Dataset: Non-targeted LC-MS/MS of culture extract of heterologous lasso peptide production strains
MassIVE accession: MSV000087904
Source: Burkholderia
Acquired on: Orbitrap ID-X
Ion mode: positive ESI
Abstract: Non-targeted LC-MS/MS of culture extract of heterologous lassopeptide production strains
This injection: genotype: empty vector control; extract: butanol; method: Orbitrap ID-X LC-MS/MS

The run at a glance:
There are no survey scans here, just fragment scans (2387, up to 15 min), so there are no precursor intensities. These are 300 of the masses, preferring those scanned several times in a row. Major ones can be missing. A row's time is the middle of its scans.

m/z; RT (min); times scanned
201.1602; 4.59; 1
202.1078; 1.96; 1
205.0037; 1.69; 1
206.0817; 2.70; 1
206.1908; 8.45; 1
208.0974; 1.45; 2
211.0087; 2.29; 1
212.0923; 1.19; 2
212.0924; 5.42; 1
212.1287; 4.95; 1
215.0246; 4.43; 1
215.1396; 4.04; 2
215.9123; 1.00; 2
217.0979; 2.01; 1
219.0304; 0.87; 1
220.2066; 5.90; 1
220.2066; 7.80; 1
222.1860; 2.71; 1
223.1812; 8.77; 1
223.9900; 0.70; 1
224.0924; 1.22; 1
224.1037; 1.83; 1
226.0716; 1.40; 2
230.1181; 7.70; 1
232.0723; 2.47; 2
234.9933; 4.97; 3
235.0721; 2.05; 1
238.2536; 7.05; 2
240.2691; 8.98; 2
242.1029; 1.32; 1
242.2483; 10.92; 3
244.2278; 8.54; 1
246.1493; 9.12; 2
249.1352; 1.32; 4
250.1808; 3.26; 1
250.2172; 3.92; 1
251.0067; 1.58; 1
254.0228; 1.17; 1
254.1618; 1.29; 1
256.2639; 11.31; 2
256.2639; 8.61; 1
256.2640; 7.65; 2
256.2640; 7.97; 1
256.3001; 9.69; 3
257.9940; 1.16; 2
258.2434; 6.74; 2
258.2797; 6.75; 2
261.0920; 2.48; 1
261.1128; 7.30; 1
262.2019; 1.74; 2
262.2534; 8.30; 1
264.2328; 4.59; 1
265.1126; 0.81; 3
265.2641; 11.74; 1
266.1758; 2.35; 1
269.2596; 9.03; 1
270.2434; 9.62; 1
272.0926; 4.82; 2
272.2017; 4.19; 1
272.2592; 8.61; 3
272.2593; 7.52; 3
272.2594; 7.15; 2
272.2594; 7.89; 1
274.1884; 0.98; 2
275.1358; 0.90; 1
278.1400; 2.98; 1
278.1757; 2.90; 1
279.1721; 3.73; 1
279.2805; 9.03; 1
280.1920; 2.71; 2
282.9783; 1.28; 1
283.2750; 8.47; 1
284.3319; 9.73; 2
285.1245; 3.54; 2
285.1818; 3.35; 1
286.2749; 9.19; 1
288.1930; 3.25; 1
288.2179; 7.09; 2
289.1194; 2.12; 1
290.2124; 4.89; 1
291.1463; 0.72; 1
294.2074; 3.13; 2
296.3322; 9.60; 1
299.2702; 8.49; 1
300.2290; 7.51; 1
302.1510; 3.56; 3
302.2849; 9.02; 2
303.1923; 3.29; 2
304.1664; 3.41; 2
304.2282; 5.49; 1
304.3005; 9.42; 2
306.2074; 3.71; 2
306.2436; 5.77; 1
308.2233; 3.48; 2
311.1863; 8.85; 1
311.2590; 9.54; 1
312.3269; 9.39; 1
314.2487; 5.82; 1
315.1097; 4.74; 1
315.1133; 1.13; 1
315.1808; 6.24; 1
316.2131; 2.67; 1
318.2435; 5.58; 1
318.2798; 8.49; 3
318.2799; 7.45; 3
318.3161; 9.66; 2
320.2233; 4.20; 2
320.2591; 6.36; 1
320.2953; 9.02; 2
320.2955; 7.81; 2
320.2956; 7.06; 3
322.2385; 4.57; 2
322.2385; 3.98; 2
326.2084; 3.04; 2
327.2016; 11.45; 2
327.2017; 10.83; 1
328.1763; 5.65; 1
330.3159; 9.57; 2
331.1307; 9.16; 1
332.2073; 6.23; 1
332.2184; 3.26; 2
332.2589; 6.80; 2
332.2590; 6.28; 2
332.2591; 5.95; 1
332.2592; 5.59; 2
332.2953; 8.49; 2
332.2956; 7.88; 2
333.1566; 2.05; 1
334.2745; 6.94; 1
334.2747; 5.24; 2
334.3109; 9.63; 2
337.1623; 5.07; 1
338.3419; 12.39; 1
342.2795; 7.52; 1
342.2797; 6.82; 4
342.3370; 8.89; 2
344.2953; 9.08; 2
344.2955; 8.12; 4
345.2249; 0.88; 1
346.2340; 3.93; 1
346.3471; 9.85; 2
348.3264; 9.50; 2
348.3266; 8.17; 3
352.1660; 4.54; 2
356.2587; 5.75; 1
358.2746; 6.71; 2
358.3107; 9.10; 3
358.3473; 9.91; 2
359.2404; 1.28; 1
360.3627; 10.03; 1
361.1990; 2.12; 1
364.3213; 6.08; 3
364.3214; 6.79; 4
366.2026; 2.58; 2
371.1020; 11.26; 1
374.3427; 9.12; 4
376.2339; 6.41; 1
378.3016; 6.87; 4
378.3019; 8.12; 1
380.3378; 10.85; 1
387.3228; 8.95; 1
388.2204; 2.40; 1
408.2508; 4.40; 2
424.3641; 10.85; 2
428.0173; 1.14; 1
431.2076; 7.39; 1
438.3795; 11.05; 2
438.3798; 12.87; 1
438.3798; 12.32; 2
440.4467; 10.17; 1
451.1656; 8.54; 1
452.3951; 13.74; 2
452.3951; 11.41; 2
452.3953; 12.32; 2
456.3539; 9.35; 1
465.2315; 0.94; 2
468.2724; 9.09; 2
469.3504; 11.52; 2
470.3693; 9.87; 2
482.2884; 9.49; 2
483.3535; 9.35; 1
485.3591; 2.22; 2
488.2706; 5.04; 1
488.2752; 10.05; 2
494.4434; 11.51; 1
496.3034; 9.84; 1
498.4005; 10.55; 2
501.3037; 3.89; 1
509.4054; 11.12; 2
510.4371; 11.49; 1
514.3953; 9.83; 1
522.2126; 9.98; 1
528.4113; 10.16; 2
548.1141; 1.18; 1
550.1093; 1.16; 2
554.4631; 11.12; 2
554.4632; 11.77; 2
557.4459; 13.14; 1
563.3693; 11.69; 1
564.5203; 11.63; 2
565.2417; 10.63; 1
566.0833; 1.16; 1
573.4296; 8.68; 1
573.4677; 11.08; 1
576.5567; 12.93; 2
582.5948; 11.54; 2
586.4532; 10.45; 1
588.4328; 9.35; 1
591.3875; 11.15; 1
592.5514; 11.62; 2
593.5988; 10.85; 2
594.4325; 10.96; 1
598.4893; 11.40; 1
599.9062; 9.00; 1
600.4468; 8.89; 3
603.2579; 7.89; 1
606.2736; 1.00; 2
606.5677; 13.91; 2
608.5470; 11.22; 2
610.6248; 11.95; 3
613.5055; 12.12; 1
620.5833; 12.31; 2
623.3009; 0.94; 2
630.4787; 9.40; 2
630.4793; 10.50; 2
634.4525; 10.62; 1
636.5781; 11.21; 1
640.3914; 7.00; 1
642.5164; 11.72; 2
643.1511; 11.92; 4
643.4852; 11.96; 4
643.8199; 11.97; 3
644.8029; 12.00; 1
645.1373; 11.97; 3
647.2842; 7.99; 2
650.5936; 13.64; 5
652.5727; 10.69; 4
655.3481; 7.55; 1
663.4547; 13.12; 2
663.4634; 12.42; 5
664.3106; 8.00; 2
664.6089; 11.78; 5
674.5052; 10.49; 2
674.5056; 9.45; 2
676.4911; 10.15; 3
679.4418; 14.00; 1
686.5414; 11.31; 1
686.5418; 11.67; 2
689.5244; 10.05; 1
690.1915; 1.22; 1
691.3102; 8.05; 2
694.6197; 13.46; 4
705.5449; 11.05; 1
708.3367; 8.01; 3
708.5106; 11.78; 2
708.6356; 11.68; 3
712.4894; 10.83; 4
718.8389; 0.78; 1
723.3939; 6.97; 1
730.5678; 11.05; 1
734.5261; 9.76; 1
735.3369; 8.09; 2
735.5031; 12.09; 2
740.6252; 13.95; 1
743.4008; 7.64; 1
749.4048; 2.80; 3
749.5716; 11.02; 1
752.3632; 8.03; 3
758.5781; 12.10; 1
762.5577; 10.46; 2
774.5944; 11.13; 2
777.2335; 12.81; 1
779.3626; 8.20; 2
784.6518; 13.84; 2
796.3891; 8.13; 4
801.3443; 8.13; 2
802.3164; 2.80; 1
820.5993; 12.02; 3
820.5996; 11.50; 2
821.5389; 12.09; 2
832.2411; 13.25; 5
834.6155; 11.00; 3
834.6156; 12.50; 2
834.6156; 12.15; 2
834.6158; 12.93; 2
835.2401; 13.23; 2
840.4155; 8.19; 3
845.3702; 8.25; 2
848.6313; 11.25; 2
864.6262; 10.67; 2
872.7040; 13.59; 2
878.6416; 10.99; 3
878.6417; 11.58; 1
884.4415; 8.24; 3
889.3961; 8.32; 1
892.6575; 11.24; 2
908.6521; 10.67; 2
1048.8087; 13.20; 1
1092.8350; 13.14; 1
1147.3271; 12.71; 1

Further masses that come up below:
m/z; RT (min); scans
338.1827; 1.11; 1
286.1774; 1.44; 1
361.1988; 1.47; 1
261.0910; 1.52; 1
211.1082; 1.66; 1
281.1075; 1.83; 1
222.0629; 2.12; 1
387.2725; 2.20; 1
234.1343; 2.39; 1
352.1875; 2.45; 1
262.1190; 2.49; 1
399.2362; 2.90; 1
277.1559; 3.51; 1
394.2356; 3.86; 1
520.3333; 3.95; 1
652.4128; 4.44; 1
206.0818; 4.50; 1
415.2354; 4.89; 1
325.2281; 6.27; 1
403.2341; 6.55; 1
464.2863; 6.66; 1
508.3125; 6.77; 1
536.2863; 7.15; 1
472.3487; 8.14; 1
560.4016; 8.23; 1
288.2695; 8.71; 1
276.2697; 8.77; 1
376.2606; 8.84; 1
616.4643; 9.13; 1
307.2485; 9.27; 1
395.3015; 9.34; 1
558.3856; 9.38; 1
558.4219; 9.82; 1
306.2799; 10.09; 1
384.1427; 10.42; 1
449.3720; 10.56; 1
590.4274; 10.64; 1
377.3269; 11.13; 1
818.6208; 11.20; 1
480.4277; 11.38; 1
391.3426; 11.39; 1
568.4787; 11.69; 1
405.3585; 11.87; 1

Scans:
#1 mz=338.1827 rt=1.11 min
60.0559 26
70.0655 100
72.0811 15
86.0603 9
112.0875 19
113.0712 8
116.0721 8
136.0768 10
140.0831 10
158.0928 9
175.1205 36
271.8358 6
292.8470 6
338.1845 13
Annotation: Tentatively Arginyltyrosine, N=C(N)NCCCC(N)C(=O)NC(Cc1ccc(O)cc1)C(=O)O or a related isomer (C15H23N5O4, [M+H]+). (p = 0.51). Class: Carboxylic acids and derivatives.
Candidates for C15H23N5O4 [M+H]+, with the chance of each: Arginyltyrosine, N=C(N)NCCCC(N)C(=O)NC(Cc1ccc(O)cc1)C(=O)O, p=0.25; Kyotorphin, N=C(N)NCCCC(NC(=O)C(N)Cc1ccc(O)cc1)C(=O)O, p=0.10; something else, p=0.65
Peak assignments: 338.1845 C15H24N5O4+ (precursor); 158.0928 C6H12N3O2+; 113.0712 C5H9N2O+; 112.0875 C5H10N3+; 86.0603 C4H8NO+; 72.0811 C4H10N+; 70.0655 C4H8N+

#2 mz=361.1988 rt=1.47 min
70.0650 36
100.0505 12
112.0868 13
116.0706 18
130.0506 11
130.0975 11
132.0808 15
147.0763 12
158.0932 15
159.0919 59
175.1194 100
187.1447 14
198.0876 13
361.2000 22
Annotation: Tentatively tryptophylarginine, NC(N)=NCCCC(NC(=O)C(N)Cc1c[nH]c2ccccc12)C(=O)O or a related isomer (C17H24N6O3, [M+H]+). (p = 0.53). Class: Carboxylic acids and derivatives.
Peak assignments: 361.2000 C17H25N6O3+ (precursor); 198.0876 C8H12N3O3+; 187.1447 C9H19N2O2+; 175.1194 C6H15N4O2+; 159.0919 C10H11N2+; 158.0932 C6H12N3O2+; 147.0763 C5H11N2O3+; 132.0808 C9H10N+; 130.0975 C5H12N3O+; 130.0506 C5H8NO3+; 116.0706 C5H10NO2+; 112.0868 C5H10N3+; 100.0505 C3H6N3O+; 70.0650 C4H8N+

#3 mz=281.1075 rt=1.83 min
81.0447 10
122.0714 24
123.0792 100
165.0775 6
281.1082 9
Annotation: Tentatively Cc1ncc(Cn2c(C)c(CCO)sc2=O)c(N)n1 (C12H16N4O2S, [M+H]+). (p = 0.66).
Candidates for C12H16N4O2S [M+H]+, with the chance of each: Cc1ncc(Cn2c(C)c(CCO)sc2=O)c(N)n1, p=0.66; something else, p=0.34
Peak assignments: 281.1082 C12H17N4O2S+ (precursor); 165.0775 C7H9N4O+; 123.0792 C6H9N3+•; 122.0714 C6H8N3+; 81.0447 C4H5N2+

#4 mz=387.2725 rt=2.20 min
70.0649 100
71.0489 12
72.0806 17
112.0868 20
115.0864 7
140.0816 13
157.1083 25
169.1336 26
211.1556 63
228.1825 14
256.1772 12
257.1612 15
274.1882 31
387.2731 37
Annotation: Tentatively Arg-Val-Ile, CCC(C)C(NC(=O)C(NC(=O)C(N)CCCN=C(N)N)C(C)C)C(=O)O or a related isomer (C17H34N6O4, [M+H]+). (p = 0.51). Class: Polypeptides.
Candidates for C17H34N6O4 [M+H]+, with the chance of each: Arg-Val-Ile, CCC(C)C(NC(=O)C(NC(=O)C(N)CCCN=C(N)N)C(C)C)C(=O)O, p=0.17; Arg-Val-Leu, CC(C)CC(NC(=O)C(NC(=O)C(N)CCCN=C(N)N)C(C)C)C(=O)O, p=0.05; something else, p=0.78
Peak assignments: 387.2731 C17H35N6O4+ (precursor); 257.1612 C11H21N4O3+; 256.1772 C11H22N5O2+; 228.1825 C10H22N5O+; 211.1556 C10H19N4O+; 169.1336 C9H17N2O+; 157.1083 C6H13N4O+; 140.0816 C6H10N3O+; 115.0864 C5H11N2O+; 112.0868 C5H10N3+; 72.0806 C4H10N+; 71.0489 C4H7O+; 70.0649 C4H8N+

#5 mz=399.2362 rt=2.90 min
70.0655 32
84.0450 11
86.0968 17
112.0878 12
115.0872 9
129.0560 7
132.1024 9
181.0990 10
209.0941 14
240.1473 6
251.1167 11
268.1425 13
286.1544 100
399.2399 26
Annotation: Tentatively Pyroglutamylisoleucylarginine, CCC(C)C(NC(=O)C1CCC(=O)N1)C(=O)NC(CCCN=C(N)N)C(=O)O or a related isomer (C17H30N6O5, [M+H]+). (p = 0.60).
Peak assignments: 286.1544 C16H20N3O2+; 251.1167 C14H13N5+•; 209.0941 C13H11N3+•; 132.1024 C6H14NO2+; 115.0872 C5H11N2O+; 86.0968 C5H12N+; 84.0450 C4H6NO+; 70.0655 C4H8N+

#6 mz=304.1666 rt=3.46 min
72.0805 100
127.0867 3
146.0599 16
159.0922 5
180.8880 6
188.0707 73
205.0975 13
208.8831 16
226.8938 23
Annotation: [M+H]+ of C16H21N3O3. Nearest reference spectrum Val-trp, CC(C)C(N)C(=O)NC(Cc1c[nH]c2ccccc12)C(=O)O; the fit is partial, so an isomer is as likely. (Organic acids and derivatives > Carboxylic acids and derivatives).
Peak assignments: 205.0975 C11H13N2O2+ (C5H9NO lost); 188.0707 C11H10NO2+; 159.0922 C10H11N2+; 146.0599 C9H8NO+; 127.0867 C6H11N2O+; 72.0805 C4H10N+

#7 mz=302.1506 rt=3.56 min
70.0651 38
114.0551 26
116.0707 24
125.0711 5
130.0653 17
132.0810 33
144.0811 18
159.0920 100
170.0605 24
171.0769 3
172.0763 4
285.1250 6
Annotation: Level 3: C16H19N3O3 | [M+H]+ | trp-pro or isomer | NC(Cc1c[nH]c2ccccc12)C(=O)N1CCCC1C(=O)O. Class: Organic acids and derivatives / Carboxylic acids and derivatives.
Peak assignments: 170.0605 C11H8NO+; 159.0920 C10H11N2+; 144.0811 C10H10N+; 132.0810 C9H10N+

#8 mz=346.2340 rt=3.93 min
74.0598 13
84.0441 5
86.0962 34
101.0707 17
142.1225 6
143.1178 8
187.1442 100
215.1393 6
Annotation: Tentatively Thr-Ile-Leu, CCC(C)C(NC(=O)C(N)C(C)O)C(=O)NC(CC(C)C)C(=O)O or a related isomer (C16H31N3O5, [M+H]+). (p = 0.51). Class: Polypeptides.
Candidates for C16H31N3O5 [M+H]+, with the chance of each: Thr-Ile-Leu, CCC(C)C(NC(=O)C(N)C(C)O)C(=O)NC(CC(C)C)C(=O)O, p=0.09; Thr-Ile-Ile, CCC(C)C(NC(=O)C(NC(=O)C(N)C(C)O)C(C)CC)C(=O)O, p=0.05; Thr-Leu-Leu, CC(C)CC(NC(=O)C(CC(C)C)NC(=O)C(N)C(C)O)C(=O)O, p=0.05; Thr-Leu-Ile, CCC(C)C(NC(=O)C(CC(C)C)NC(=O)C(N)C(C)O)C(=O)O, p=0.04; something else, p=0.77
Peak assignments: 215.1393 C10H19N2O3+; 187.1442 C9H19N2O2+; 143.1178 C7H15N2O+; 142.1225 C8H16NO+; 101.0707 C4H9N2O+; 86.0962 C5H12N+; 84.0441 C4H6NO+; 74.0598 C3H8NO+

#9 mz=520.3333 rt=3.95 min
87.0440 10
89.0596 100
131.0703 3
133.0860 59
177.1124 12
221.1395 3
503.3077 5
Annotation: [M+NH4]+, C22H46O12, OCCOCCOCCOCCOCCOCCOCCOCCOCCOCCOCCO, undecaethylene glycol [level 2]. Compound class: Organic oxygen compounds > Organooxygen compounds.
Peak assignments: 503.3077 C22H47O12+ (NH3 lost); 177.1124 C8H17O4+ from *CCOCCOCCOCCO; 133.0860 C6H13O3+ from *CCOCCOCCO; 131.0703 C6H11O3+; 89.0596 C4H9O2+ from *CCOCCO; 87.0440 C4H7O2+

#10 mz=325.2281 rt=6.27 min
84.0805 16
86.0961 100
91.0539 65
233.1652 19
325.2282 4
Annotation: C21H29N2O, seen as [M]+. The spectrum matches Denatonium, CC[N+](CC)(CC(=O)Nc1c(C)cccc1C)Cc1ccccc1 (MSI level 2). Class: Carboxylic acids and derivatives.
Peak assignments: 325.2282 C21H29N2O+ (precursor); 233.1652 C14H21N2O+ (C7H8 lost); 91.0539 C7H7+ benzyl/tropylium; 86.0961 C5H12N+; 84.0805 C5H10N+

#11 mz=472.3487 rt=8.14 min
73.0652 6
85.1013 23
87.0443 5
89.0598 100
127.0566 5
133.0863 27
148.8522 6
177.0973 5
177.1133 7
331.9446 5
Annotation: Tentatively CCCCCCOCCOCCOCCOCCOCCOCCOCCOCCO (C22H46O9, [M+NH4]+). (p = 0.57). Class: Organooxygen compounds.
Candidates for C22H46O9 [M+NH4]+, with the chance of each: CCCCCCOCCOCCOCCOCCOCCOCCOCCOCCO, p=0.57; CCC(C)CCOCCOCCOCCOCCOCCOCCOCCOCCO, p=0.08; something else, p=0.35
Peak assignments: 133.0863 C6H13O3+; 89.0598 C4H9O2+; 87.0443 C4H7O2+; 85.1013 C6H13+; 73.0652 C4H9O+

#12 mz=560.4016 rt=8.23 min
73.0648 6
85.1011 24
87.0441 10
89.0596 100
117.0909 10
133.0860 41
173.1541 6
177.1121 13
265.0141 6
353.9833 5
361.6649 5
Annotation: Tentatively CCCCCCOCCOCCOCCOCCOCCOCCOCCOCCOCCOCCO (C26H54O11, [M+NH4]+). (p = 0.52). Class: Organooxygen compounds.
Candidates for C26H54O11 [M+NH4]+, with the chance of each: CCCCCCOCCOCCOCCOCCOCCOCCOCCOCCOCCOCCO, p=0.52; CCC(C)CCOCCOCCOCCOCCOCCOCCOCCOCCOCCOCCO (in silico), p=0.03; something else, p=0.45
Peak assignments: 177.1121 C8H17O4+; 173.1541 C10H21O2+; 133.0860 C6H13O3+; 117.0909 C6H13O2+; 89.0596 C4H9O2+; 87.0441 C4H7O2+; 85.1011 C6H13+; 73.0648 C4H9O+

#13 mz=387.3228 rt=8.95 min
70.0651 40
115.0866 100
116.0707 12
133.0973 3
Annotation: Tentative: 3-hydroxyhexadecanoyl ornithine (C21H42N2O4, [M+H]+), CCCCCCCCCCCCCC(O)CC(=O)NC(CCCN)C(=O)O, or a close isomer. Branching and double-bond position are not determined by this spectrum.
Peak assignments: 133.0973 C5H13N2O2+; 116.0707 C5H10NO2+; 115.0866 C5H11N2O+; 70.0651 C4H8N+

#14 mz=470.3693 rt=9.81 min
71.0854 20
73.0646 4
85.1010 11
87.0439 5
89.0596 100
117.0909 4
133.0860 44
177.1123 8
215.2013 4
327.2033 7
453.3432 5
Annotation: Tentatively CCCCCCCCCOCCOCCOCCOCCOCCOCCOCCO (C23H48O8, [M+NH4]+). (p = 0.61). Class: Organooxygen compounds.
Candidates for C23H48O8 [M+NH4]+, with the chance of each: CCCCCCCCCOCCOCCOCCOCCOCCOCCOCCO, p=0.61; something else, p=0.39
Peak assignments: 453.3432 C23H49O8+ (NH3 lost); 215.2013 C13H27O2+; 177.1123 C8H17O4+; 133.0860 C6H13O3+; 89.0596 C4H9O2+; 87.0439 C4H7O2+; 85.1010 C6H13+; 73.0646 C4H9O+; 71.0854 C5H11+

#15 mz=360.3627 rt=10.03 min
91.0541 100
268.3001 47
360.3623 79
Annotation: [M]+ of C25H46N: Cetalkonium, CCCCCCCCCCCCCCCC[N+](C)(C)Cc1ccccc1, or an isomer much like it. (p = 0.97). Class: Benzene and substituted derivatives.
Peak assignments: 360.3623 C25H46N+ (precursor); 268.3001 C18H38N+ (C7H8 lost); 91.0541 C7H7+

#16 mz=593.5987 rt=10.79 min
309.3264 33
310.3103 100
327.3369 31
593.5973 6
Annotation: Likely CCCCCCCCCCCCCCCCCC(=O)NCCNC(=O)CCCCCCCCCCCCCCCCC or a close isomer (C38H76N2O2, [M+H]+). (p = 0.75). Class: Fatty Acyls.
Peak assignments: 593.5973 C38H77N2O2+ (precursor); 327.3369 C20H43N2O+; 310.3103 C20H40NO+; 309.3264 C20H41N2+

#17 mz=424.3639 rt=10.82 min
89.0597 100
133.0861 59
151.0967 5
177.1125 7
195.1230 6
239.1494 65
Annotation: Likely Laureth-5, CCCCCCCCCCCCOCCOCCOCCOCCOCCO or a close isomer (C22H46O6, [M+NH4]+). (p = 0.78). Class: Organooxygen compounds.
Candidates for C22H46O6 [M+NH4]+, with the chance of each: Laureth-5, CCCCCCCCCCCCOCCOCCOCCOCCOCCO, p=0.27; CCCCCCCCCCC(C)OCCOCCOCCOCCOCCO, p=0.17; CCCCCCCCCC(CC)OCCOCCOCCOCCOCCO, p=0.09; CCCCCCCC(CCCC)OCCOCCOCCOCCOCCO, p=0.04; something else, p=0.43
Peak assignments: 239.1494 C10H23O6+; 195.1230 C8H19O5+; 151.0967 C6H15O4+

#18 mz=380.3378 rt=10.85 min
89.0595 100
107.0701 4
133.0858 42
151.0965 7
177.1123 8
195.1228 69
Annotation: Tentatively 3,6,9,12-Tetraoxatetracosan-1-ol, CCCCCCCCCCCCOCCOCCOCCOCCO or a related isomer (C20H42O5, [M+NH4]+). (p = 0.69). Class: Organooxygen compounds.
Peak assignments: 195.1228 C8H19O5+; 151.0965 C6H15O4+

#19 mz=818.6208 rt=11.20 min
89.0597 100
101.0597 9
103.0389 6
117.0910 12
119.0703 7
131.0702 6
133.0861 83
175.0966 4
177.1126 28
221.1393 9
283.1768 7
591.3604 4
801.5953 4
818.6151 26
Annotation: Tentatively CCCCCCCCCCCCCCCOCCOCCOCCOCCOCCOCCOCCOCCOCCOCCOCCOCCOCCO or a related isomer (C41H84O14, [M+NH4]+). (p = 0.51).
Peak assignments: 818.6151 C41H88NO14+ (precursor); 801.5953 C41H85O14+ (NH3 lost); 591.3604 C26H55O14+; 177.1126 C8H17O4+; 175.0966 C8H15O4+; 133.0861 C6H13O3+; 131.0702 C6H11O3+; 119.0703 C5H11O3+; 117.0910 C6H13O2+; 103.0389 C4H7O3+; 101.0597 C5H9O2+; 89.0597 C4H9O2+

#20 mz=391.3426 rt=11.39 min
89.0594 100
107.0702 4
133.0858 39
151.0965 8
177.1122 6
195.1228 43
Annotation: Likely 2-[2-[2-(2-tetradecoxyethoxy)ethoxy]ethoxy]ethanol, CCCCCCCCCCCCCCOCCOCCOCCOCCO or a close isomer (C22H46O5, [M+H]+). (p = 0.72). Class: Organooxygen compounds.
Peak assignments: 195.1228 C8H19O5+; 151.0965 C6H15O4+; 107.0702 C4H11O3+

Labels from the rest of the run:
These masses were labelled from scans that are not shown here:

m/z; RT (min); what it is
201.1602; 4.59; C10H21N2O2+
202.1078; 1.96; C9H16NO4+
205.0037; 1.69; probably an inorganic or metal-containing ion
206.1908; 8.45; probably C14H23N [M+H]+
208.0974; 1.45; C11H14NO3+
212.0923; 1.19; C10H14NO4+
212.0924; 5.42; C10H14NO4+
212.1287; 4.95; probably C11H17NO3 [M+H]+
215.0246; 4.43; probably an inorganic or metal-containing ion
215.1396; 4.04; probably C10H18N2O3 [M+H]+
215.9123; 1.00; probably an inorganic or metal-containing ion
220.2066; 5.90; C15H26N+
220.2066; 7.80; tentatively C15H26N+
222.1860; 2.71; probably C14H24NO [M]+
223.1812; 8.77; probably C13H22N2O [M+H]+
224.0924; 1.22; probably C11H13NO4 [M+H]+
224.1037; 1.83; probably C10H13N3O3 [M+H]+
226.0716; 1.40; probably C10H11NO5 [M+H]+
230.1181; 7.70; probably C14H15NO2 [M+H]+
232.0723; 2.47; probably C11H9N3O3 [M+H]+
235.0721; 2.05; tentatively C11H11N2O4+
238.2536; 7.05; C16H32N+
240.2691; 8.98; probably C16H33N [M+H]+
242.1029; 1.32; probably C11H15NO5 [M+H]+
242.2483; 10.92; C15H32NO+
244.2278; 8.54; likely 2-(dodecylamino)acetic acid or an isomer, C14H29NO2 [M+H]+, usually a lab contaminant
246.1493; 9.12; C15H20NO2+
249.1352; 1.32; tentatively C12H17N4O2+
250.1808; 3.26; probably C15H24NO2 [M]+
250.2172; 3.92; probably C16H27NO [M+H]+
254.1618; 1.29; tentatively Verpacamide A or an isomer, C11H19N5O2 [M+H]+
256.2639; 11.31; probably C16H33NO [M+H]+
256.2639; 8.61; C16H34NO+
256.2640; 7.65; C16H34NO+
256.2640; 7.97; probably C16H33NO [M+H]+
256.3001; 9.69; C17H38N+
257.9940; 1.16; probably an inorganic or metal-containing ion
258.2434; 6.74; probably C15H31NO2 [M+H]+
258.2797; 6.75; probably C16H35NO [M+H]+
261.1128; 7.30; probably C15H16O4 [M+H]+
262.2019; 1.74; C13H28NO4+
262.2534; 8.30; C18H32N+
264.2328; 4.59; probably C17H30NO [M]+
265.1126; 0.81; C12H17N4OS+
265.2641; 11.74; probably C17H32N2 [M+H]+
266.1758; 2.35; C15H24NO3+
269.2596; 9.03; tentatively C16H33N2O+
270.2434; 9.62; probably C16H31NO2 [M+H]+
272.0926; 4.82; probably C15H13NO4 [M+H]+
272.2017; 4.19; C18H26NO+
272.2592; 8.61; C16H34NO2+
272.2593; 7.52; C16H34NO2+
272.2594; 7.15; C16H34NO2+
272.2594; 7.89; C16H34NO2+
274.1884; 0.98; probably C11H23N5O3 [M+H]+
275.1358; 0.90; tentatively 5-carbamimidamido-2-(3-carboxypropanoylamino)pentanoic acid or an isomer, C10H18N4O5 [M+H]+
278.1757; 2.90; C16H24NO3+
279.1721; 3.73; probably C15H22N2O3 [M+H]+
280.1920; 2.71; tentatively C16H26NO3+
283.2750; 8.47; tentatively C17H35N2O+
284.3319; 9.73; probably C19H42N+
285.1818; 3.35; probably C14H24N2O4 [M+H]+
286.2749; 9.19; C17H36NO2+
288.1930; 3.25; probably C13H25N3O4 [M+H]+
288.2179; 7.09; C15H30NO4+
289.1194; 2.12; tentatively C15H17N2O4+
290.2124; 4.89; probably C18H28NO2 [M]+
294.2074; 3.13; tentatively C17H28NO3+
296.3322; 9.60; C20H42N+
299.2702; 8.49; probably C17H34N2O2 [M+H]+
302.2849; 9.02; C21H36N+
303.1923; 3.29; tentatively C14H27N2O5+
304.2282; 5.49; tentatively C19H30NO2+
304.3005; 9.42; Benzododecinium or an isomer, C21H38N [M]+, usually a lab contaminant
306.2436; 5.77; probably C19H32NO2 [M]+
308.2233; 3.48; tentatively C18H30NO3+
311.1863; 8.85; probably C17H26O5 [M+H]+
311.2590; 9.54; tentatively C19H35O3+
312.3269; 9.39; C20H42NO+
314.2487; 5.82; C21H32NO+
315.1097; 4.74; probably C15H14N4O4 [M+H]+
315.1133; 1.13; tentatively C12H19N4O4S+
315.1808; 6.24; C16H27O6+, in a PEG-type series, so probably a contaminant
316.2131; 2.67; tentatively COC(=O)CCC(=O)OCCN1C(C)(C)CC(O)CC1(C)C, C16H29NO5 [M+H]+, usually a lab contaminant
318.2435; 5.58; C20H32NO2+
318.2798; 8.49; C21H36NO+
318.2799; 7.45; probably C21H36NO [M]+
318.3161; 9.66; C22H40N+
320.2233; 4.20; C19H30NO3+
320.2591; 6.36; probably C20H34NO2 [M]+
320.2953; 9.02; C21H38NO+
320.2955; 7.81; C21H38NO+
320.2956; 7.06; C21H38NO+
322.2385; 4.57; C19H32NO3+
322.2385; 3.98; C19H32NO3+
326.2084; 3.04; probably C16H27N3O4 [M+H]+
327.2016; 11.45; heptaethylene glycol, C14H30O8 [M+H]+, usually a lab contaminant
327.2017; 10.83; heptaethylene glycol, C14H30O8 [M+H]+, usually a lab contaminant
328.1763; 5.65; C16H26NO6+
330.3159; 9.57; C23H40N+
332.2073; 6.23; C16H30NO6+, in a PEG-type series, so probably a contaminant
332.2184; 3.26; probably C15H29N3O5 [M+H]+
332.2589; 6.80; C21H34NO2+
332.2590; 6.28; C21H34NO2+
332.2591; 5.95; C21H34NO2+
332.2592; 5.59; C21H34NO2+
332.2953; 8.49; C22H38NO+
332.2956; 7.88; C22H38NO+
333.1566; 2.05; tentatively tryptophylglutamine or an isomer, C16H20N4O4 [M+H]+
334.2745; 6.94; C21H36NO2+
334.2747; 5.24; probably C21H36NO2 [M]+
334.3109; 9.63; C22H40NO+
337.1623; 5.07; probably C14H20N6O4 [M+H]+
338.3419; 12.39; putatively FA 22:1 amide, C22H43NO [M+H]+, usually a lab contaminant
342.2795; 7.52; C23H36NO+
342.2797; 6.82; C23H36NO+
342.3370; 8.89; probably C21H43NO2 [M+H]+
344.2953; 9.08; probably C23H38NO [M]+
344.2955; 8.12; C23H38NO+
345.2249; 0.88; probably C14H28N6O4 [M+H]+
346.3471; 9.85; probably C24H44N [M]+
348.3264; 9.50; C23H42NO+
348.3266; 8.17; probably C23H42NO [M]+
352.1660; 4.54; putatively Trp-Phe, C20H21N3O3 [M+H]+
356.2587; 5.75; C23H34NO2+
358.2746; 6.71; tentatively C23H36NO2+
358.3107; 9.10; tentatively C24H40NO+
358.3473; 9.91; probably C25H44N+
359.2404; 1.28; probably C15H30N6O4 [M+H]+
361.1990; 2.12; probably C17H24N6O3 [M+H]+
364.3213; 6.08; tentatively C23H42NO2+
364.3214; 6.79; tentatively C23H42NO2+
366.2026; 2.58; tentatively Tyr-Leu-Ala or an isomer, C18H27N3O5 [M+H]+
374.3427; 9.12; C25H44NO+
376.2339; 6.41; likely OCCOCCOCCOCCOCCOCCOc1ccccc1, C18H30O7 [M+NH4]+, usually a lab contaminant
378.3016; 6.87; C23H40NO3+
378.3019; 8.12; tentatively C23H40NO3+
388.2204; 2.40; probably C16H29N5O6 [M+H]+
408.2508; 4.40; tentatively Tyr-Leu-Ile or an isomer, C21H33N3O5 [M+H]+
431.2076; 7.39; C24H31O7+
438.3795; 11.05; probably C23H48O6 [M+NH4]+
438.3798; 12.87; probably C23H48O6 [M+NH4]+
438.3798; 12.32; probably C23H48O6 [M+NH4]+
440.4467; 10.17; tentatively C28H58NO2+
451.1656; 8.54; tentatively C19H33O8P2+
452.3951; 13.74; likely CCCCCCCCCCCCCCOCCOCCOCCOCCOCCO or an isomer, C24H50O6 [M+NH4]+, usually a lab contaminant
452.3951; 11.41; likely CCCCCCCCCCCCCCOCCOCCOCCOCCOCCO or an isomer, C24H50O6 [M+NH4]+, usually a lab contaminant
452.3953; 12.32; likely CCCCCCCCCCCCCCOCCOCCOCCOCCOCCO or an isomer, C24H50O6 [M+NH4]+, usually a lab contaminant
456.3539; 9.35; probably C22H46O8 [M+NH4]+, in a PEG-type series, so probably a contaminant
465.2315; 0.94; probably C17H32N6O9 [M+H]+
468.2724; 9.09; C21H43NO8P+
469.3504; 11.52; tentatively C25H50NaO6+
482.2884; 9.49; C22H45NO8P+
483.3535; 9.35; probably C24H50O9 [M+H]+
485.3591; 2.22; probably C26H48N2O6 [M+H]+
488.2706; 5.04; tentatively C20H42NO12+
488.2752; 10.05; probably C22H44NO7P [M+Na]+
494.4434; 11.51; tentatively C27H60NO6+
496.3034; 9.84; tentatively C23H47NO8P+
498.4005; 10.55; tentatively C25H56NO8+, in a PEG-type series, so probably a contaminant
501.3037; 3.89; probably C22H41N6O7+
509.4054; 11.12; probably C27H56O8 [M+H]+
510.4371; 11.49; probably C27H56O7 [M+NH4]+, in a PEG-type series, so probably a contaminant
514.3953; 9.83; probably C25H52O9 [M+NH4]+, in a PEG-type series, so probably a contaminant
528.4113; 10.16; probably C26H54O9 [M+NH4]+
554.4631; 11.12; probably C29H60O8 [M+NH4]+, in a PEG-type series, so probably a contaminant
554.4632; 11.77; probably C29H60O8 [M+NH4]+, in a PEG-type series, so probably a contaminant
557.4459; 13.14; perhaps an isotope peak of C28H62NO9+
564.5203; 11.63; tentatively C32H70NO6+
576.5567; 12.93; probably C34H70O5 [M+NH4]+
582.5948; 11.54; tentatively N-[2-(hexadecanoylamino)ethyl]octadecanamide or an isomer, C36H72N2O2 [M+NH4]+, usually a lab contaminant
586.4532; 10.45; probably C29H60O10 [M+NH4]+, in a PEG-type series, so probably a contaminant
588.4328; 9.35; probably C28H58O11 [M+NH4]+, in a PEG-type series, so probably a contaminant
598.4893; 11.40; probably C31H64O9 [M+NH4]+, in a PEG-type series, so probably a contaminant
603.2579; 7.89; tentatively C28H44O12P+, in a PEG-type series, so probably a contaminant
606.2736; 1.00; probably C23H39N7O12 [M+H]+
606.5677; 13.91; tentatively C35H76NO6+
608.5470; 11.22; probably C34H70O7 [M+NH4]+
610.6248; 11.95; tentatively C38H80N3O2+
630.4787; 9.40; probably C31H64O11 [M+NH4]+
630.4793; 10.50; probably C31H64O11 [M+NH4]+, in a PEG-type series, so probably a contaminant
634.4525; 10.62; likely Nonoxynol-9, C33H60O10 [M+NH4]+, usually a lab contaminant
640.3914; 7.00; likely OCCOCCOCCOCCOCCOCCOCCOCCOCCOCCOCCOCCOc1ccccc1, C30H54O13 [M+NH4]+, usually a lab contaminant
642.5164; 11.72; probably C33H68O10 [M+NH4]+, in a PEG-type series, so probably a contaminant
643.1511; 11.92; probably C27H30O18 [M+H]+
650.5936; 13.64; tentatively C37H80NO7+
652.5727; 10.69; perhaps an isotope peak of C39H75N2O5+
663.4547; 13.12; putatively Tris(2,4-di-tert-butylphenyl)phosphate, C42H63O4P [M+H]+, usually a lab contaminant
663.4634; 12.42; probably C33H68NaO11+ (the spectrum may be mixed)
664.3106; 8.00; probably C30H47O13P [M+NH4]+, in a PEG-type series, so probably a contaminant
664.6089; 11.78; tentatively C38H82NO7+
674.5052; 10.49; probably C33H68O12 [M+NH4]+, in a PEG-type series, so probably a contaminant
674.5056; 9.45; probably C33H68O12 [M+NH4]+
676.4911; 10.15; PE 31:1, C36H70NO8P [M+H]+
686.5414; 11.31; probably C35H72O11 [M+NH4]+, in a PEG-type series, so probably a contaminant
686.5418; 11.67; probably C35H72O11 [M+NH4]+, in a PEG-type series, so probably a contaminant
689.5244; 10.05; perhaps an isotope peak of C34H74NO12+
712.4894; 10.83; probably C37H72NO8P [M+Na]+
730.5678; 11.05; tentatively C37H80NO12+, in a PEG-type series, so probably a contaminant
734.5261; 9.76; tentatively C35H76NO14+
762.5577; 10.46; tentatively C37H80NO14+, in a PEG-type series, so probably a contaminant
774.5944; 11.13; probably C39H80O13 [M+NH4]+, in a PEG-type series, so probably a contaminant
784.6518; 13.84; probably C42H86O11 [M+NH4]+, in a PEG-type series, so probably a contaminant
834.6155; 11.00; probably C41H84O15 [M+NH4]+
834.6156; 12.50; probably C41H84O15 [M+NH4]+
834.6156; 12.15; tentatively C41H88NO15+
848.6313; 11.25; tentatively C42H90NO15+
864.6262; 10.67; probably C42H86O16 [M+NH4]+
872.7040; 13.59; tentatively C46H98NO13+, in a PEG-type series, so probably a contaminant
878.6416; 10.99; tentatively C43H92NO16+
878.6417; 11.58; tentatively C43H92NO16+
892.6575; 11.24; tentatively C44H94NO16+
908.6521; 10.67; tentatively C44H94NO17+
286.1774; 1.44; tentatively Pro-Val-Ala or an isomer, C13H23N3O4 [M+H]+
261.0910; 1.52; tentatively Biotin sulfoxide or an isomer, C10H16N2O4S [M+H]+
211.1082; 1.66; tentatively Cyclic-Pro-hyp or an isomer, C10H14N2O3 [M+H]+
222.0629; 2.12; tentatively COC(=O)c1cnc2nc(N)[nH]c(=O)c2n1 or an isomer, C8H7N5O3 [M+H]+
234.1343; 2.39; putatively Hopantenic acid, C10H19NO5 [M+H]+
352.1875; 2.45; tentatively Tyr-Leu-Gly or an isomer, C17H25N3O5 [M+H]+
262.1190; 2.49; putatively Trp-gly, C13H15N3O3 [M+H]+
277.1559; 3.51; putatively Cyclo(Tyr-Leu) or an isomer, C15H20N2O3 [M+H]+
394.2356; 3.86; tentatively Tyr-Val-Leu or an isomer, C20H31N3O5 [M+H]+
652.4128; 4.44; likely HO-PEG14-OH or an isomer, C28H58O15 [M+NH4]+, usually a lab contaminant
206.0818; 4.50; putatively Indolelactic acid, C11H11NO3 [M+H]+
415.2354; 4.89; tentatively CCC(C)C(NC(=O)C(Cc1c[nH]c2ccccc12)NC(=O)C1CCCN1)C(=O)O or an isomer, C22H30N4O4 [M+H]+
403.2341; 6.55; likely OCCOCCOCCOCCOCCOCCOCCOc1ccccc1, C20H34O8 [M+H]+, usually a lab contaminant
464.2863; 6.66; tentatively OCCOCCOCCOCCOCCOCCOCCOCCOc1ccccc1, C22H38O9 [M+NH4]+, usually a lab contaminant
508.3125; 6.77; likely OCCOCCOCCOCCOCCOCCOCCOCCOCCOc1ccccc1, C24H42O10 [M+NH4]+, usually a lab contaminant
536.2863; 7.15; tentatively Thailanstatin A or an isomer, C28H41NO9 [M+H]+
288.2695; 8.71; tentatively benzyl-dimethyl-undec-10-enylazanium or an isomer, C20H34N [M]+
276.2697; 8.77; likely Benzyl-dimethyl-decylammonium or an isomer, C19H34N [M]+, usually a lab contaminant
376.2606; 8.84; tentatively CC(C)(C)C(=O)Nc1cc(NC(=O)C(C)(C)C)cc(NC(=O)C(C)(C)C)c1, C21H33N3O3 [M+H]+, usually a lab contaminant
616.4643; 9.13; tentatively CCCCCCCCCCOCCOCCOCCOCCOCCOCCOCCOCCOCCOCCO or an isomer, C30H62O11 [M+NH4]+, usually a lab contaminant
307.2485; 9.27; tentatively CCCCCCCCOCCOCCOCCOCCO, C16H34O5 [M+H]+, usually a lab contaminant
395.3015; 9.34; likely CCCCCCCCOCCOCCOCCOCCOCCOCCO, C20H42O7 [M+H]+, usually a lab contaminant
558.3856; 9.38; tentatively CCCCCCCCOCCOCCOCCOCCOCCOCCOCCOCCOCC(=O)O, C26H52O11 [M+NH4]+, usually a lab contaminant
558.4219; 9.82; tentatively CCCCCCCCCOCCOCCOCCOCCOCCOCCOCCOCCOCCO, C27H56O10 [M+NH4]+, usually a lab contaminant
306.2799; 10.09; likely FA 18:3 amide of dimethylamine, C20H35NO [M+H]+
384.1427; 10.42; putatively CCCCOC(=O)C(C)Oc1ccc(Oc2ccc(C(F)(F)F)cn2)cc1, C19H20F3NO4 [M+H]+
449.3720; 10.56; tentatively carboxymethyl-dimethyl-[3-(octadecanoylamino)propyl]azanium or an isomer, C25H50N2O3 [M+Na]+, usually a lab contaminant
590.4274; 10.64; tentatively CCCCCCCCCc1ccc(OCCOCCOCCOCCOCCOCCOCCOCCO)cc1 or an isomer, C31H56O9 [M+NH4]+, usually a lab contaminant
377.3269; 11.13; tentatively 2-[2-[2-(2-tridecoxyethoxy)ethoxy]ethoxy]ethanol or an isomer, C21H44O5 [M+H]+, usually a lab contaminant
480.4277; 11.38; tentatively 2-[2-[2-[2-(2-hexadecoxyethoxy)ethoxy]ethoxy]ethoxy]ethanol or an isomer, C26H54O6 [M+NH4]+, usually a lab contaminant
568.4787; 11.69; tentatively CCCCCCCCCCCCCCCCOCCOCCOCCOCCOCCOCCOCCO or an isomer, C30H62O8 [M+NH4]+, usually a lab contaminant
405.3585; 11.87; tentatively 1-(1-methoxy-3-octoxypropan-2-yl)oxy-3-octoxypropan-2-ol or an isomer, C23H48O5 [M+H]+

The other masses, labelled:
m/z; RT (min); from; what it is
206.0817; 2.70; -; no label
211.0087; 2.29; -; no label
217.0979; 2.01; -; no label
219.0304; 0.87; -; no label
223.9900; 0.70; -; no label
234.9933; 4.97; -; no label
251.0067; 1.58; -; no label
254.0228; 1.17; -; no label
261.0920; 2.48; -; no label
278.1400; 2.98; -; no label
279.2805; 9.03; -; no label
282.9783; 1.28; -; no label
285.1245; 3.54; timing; probably [M+H-NH3]+ of the molecule that gives 302.1510 (tentatively trp-pro or an isomer)
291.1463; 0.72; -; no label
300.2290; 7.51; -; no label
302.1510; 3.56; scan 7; tentatively trp-pro or an isomer, C16H19N3O3 [M+H]+
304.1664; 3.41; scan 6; tentatively Val-trp or an isomer, C16H21N3O3 [M+H]+
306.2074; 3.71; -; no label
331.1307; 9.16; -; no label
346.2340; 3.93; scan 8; tentatively Thr-Ile-Leu or an isomer, C16H31N3O5 [M+H]+
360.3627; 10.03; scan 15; Cetalkonium or an isomer, C25H46N [M]+, usually a lab contaminant
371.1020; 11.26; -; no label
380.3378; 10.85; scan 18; tentatively 3,6,9,12-Tetraoxatetracosan-1-ol or an isomer, C20H42O5 [M+NH4]+, usually a lab contaminant
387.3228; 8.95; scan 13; tentatively 3-hydroxyhexadecanoyl ornithine or an isomer, C21H42N2O4 [M+H]+
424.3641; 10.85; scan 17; likely Laureth-5 or an isomer, C22H46O6 [M+NH4]+, usually a lab contaminant
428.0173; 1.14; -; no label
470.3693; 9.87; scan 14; tentatively CCCCCCCCCOCCOCCOCCOCCOCCOCCOCCO, C23H48O8 [M+NH4]+, usually a lab contaminant
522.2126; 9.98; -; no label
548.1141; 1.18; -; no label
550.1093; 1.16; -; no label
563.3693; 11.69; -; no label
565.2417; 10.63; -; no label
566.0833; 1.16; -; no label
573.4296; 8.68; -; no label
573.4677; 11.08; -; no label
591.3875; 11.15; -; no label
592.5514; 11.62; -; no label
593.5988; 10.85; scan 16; likely CCCCCCCCCCCCCCCCCC(=O)NCCNC(=O)CCCCCCCCCCCCCCCCC or an isomer, C38H76N2O2 [M+H]+, usually a lab contaminant
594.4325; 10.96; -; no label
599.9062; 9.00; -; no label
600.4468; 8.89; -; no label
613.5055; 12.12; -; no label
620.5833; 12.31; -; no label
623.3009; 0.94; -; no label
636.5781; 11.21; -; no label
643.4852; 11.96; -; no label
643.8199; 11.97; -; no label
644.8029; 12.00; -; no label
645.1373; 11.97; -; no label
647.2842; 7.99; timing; probably [M+H]+ of the molecule that gives 664.3106 (C30H47O13P), in a PEG-type series, so probably a contaminant
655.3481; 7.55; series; probably an ethoxylated polymer, in a series with steps of C2H4O
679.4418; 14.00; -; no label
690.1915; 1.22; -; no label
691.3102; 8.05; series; probably an ethoxylated polymer, in a series with steps of C2H4O
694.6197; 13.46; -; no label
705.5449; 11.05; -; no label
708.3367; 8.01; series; probably an ethoxylated polymer, in a series with steps of C2H4O
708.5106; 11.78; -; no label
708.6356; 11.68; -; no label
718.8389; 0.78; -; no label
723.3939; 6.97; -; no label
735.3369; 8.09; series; probably an ethoxylated polymer, in a series with steps of C2H4O
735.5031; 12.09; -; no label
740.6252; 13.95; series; probably an ethoxylated polymer, in a series with steps of C2H4O
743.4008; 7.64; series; probably an ethoxylated polymer, in a series with steps of C2H4O
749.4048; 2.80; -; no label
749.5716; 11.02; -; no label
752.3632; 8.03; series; probably an ethoxylated polymer, in a series with steps of C2H4O
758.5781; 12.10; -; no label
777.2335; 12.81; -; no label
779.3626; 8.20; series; probably an ethoxylated polymer, in a series with steps of C2H4O
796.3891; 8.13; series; probably an ethoxylated polymer, in a series with steps of C2H4O
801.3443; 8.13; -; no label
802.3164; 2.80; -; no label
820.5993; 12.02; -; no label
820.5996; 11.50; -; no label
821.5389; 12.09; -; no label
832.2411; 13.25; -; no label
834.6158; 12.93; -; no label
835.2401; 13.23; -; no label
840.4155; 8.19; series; probably an ethoxylated polymer, in a series with steps of C2H4O
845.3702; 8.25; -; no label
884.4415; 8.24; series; probably an ethoxylated polymer, in a series with steps of C2H4O
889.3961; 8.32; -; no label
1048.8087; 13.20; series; probably an ethoxylated polymer, in a series with steps of C2H4O
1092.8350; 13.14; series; probably an ethoxylated polymer, in a series with steps of C2H4O
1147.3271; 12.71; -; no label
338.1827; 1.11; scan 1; tentatively Arginyltyrosine or an isomer, C15H23N5O4 [M+H]+
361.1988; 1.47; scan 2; tentatively tryptophylarginine or an isomer, C17H24N6O3 [M+H]+
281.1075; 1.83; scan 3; tentatively Cc1ncc(Cn2c(C)c(CCO)sc2=O)c(N)n1, C12H16N4O2S [M+H]+
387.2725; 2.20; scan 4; tentatively Arg-Val-Ile or an isomer, C17H34N6O4 [M+H]+
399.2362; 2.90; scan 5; tentatively Pyroglutamylisoleucylarginine or an isomer, C17H30N6O5 [M+H]+
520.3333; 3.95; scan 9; putatively undecaethylene glycol, C22H46O12 [M+NH4]+, usually a lab contaminant
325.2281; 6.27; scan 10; putatively Denatonium, C21H29N2O [M]+, usually a lab contaminant
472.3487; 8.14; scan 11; tentatively CCCCCCOCCOCCOCCOCCOCCOCCOCCOCCO, C22H46O9 [M+NH4]+, usually a lab contaminant
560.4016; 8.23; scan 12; tentatively CCCCCCOCCOCCOCCOCCOCCOCCOCCOCCOCCOCCO, C26H54O11 [M+NH4]+, usually a lab contaminant
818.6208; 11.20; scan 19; tentatively CCCCCCCCCCCCCCCOCCOCCOCCOCCOCCOCCOCCOCCOCCOCCOCCOCCOCCO or an isomer, C41H84O14 [M+NH4]+, usually a lab contaminant
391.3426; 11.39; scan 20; likely 2-[2-[2-(2-tetradecoxyethoxy)ethoxy]ethoxy]ethanol or an isomer, C22H46O5 [M+H]+, usually a lab contaminant

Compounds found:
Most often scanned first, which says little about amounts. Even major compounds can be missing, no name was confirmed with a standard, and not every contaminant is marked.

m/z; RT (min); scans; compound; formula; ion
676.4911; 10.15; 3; PE 31:1; C36H70NO8P; [M+H]+
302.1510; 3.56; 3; tentatively trp-pro or an isomer; C16H19N3O3; [M+H]+
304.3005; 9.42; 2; Benzododecinium or an isomer, usually a lab contaminant; C21H38N; [M]+
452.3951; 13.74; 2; likely CCCCCCCCCCCCCCOCCOCCOCCOCCOCCO or an isomer, usually a lab contaminant; C24H50O6; [M+NH4]+
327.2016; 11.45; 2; heptaethylene glycol, usually a lab contaminant; C14H30O8; [M+H]+
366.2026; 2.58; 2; tentatively Tyr-Leu-Ala or an isomer; C18H27N3O5; [M+H]+
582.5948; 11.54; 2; tentatively N-[2-(hexadecanoylamino)ethyl]octadecanamide or an isomer, usually a lab contaminant; C36H72N2O2; [M+NH4]+
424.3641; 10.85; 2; likely Laureth-5 or an isomer, usually a lab contaminant; C22H46O6; [M+NH4]+
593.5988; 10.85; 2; likely CCCCCCCCCCCCCCCCCC(=O)NCCNC(=O)CCCCCCCCCCCCCCCCC or an isomer, usually a lab contaminant; C38H76N2O2; [M+H]+
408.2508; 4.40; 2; tentatively Tyr-Leu-Ile or an isomer; C21H33N3O5; [M+H]+
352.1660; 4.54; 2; putatively Trp-Phe; C20H21N3O3; [M+H]+
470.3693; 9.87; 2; tentatively CCCCCCCCCOCCOCCOCCOCCOCCOCCOCCO, usually a lab contaminant; C23H48O8; [M+NH4]+
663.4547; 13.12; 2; putatively Tris(2,4-di-tert-butylphenyl)phosphate, usually a lab contaminant; C42H63O4P; [M+H]+
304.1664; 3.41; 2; tentatively Val-trp or an isomer; C16H21N3O3; [M+H]+
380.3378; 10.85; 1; tentatively 3,6,9,12-Tetraoxatetracosan-1-ol or an isomer, usually a lab contaminant; C20H42O5; [M+NH4]+
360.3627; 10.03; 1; Cetalkonium or an isomer, usually a lab contaminant; C25H46N; [M]+
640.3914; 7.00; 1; likely OCCOCCOCCOCCOCCOCCOCCOCCOCCOCCOCCOCCOc1ccccc1, usually a lab contaminant; C30H54O13; [M+NH4]+
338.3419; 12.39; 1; putatively FA 22:1 amide, usually a lab contaminant; C22H43NO; [M+H]+
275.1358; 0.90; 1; tentatively 5-carbamimidamido-2-(3-carboxypropanoylamino)pentanoic acid or an isomer; C10H18N4O5; [M+H]+
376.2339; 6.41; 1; likely OCCOCCOCCOCCOCCOCCOc1ccccc1, usually a lab contaminant; C18H30O7; [M+NH4]+
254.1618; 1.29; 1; tentatively Verpacamide A or an isomer; C11H19N5O2; [M+H]+
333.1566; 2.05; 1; tentatively tryptophylglutamine or an isomer; C16H20N4O4; [M+H]+
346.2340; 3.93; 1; tentatively Thr-Ile-Leu or an isomer; C16H31N3O5; [M+H]+
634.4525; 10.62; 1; likely Nonoxynol-9, usually a lab contaminant; C33H60O10; [M+NH4]+
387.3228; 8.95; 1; tentatively 3-hydroxyhexadecanoyl ornithine or an isomer; C21H42N2O4; [M+H]+
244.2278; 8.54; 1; likely 2-(dodecylamino)acetic acid or an isomer, usually a lab contaminant; C14H29NO2; [M+H]+
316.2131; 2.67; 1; tentatively COC(=O)CCC(=O)OCCN1C(C)(C)CC(O)CC1(C)C, usually a lab contaminant; C16H29NO5; [M+H]+
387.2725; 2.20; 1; tentatively Arg-Val-Ile or an isomer; C17H34N6O4; [M+H]+
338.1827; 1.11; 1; tentatively Arginyltyrosine or an isomer; C15H23N5O4; [M+H]+
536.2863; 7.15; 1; tentatively Thailanstatin A or an isomer; C28H41NO9; [M+H]+
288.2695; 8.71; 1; tentatively benzyl-dimethyl-undec-10-enylazanium or an isomer; C20H34N; [M]+
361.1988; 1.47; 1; tentatively tryptophylarginine or an isomer; C17H24N6O3; [M+H]+
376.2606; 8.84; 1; tentatively CC(C)(C)C(=O)Nc1cc(NC(=O)C(C)(C)C)cc(NC(=O)C(C)(C)C)c1, usually a lab contaminant; C21H33N3O3; [M+H]+
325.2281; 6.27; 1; putatively Denatonium, usually a lab contaminant; C21H29N2O; [M]+
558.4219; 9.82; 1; tentatively CCCCCCCCCOCCOCCOCCOCCOCCOCCOCCOCCOCCO, usually a lab contaminant; C27H56O10; [M+NH4]+
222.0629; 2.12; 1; tentatively COC(=O)c1cnc2nc(N)[nH]c(=O)c2n1 or an isomer; C8H7N5O3; [M+H]+
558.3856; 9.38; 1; tentatively CCCCCCCCOCCOCCOCCOCCOCCOCCOCCOCCOCC(=O)O, usually a lab contaminant; C26H52O11; [M+NH4]+
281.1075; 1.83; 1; tentatively Cc1ncc(Cn2c(C)c(CCO)sc2=O)c(N)n1; C12H16N4O2S; [M+H]+
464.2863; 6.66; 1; tentatively OCCOCCOCCOCCOCCOCCOCCOCCOc1ccccc1, usually a lab contaminant; C22H38O9; [M+NH4]+
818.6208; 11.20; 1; tentatively CCCCCCCCCCCCCCCOCCOCCOCCOCCOCCOCCOCCOCCOCCOCCOCCOCCOCCO or an isomer, usually a lab contaminant; C41H84O14; [M+NH4]+
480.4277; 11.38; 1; tentatively 2-[2-[2-[2-(2-hexadecoxyethoxy)ethoxy]ethoxy]ethoxy]ethanol or an isomer, usually a lab contaminant; C26H54O6; [M+NH4]+
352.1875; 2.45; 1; tentatively Tyr-Leu-Gly or an isomer; C17H25N3O5; [M+H]+
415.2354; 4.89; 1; tentatively CCC(C)C(NC(=O)C(Cc1c[nH]c2ccccc12)NC(=O)C1CCCN1)C(=O)O or an isomer; C22H30N4O4; [M+H]+
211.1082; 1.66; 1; tentatively Cyclic-Pro-hyp or an isomer; C10H14N2O3; [M+H]+
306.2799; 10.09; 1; likely FA 18:3 amide of dimethylamine; C20H35NO; [M+H]+
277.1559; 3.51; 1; putatively Cyclo(Tyr-Leu) or an isomer; C15H20N2O3; [M+H]+
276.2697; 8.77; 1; likely Benzyl-dimethyl-decylammonium or an isomer, usually a lab contaminant; C19H34N; [M]+
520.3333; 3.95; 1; putatively undecaethylene glycol, usually a lab contaminant; C22H46O12; [M+NH4]+
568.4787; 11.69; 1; tentatively CCCCCCCCCCCCCCCCOCCOCCOCCOCCOCCOCCOCCO or an isomer, usually a lab contaminant; C30H62O8; [M+NH4]+
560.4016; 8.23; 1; tentatively CCCCCCOCCOCCOCCOCCOCCOCCOCCOCCOCCOCCO, usually a lab contaminant; C26H54O11; [M+NH4]+
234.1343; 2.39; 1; putatively Hopantenic acid; C10H19NO5; [M+H]+
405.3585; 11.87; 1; tentatively 1-(1-methoxy-3-octoxypropan-2-yl)oxy-3-octoxypropan-2-ol or an isomer; C23H48O5; [M+H]+
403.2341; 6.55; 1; likely OCCOCCOCCOCCOCCOCCOCCOc1ccccc1, usually a lab contaminant; C20H34O8; [M+H]+
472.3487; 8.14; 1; tentatively CCCCCCOCCOCCOCCOCCOCCOCCOCCOCCO, usually a lab contaminant; C22H46O9; [M+NH4]+
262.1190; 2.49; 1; putatively Trp-gly; C13H15N3O3; [M+H]+
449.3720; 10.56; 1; tentatively carboxymethyl-dimethyl-[3-(octadecanoylamino)propyl]azanium or an isomer, usually a lab contaminant; C25H50N2O3; [M+Na]+
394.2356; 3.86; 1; tentatively Tyr-Val-Leu or an isomer; C20H31N3O5; [M+H]+
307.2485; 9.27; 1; tentatively CCCCCCCCOCCOCCOCCOCCO, usually a lab contaminant; C16H34O5; [M+H]+
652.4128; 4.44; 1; likely HO-PEG14-OH or an isomer, usually a lab contaminant; C28H58O15; [M+NH4]+
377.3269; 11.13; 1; tentatively 2-[2-[2-(2-tridecoxyethoxy)ethoxy]ethoxy]ethanol or an isomer, usually a lab contaminant; C21H44O5; [M+H]+
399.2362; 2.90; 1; tentatively Pyroglutamylisoleucylarginine or an isomer; C17H30N6O5; [M+H]+
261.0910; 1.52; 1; tentatively Biotin sulfoxide or an isomer; C10H16N2O4S; [M+H]+
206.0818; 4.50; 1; putatively Indolelactic acid; C11H11NO3; [M+H]+
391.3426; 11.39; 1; likely 2-[2-[2-(2-tetradecoxyethoxy)ethoxy]ethoxy]ethanol or an isomer, usually a lab contaminant; C22H46O5; [M+H]+
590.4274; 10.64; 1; tentatively CCCCCCCCCc1ccc(OCCOCCOCCOCCOCCOCCOCCOCCO)cc1 or an isomer, usually a lab contaminant; C31H56O9; [M+NH4]+
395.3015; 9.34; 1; likely CCCCCCCCOCCOCCOCCOCCOCCOCCO, usually a lab contaminant; C20H42O7; [M+H]+
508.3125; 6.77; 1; likely OCCOCCOCCOCCOCCOCCOCCOCCOCCOc1ccccc1, usually a lab contaminant; C24H42O10; [M+NH4]+
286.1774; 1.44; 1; tentatively Pro-Val-Ala or an isomer; C13H23N3O4; [M+H]+
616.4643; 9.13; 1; tentatively CCCCCCCCCCOCCOCCOCCOCCOCCOCCOCCOCCOCCOCCO or an isomer, usually a lab contaminant; C30H62O11; [M+NH4]+
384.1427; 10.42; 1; putatively CCCCOC(=O)C(C)Oc1ccc(Oc2ccc(C(F)(F)F)cn2)cc1; C19H20F3NO4; [M+H]+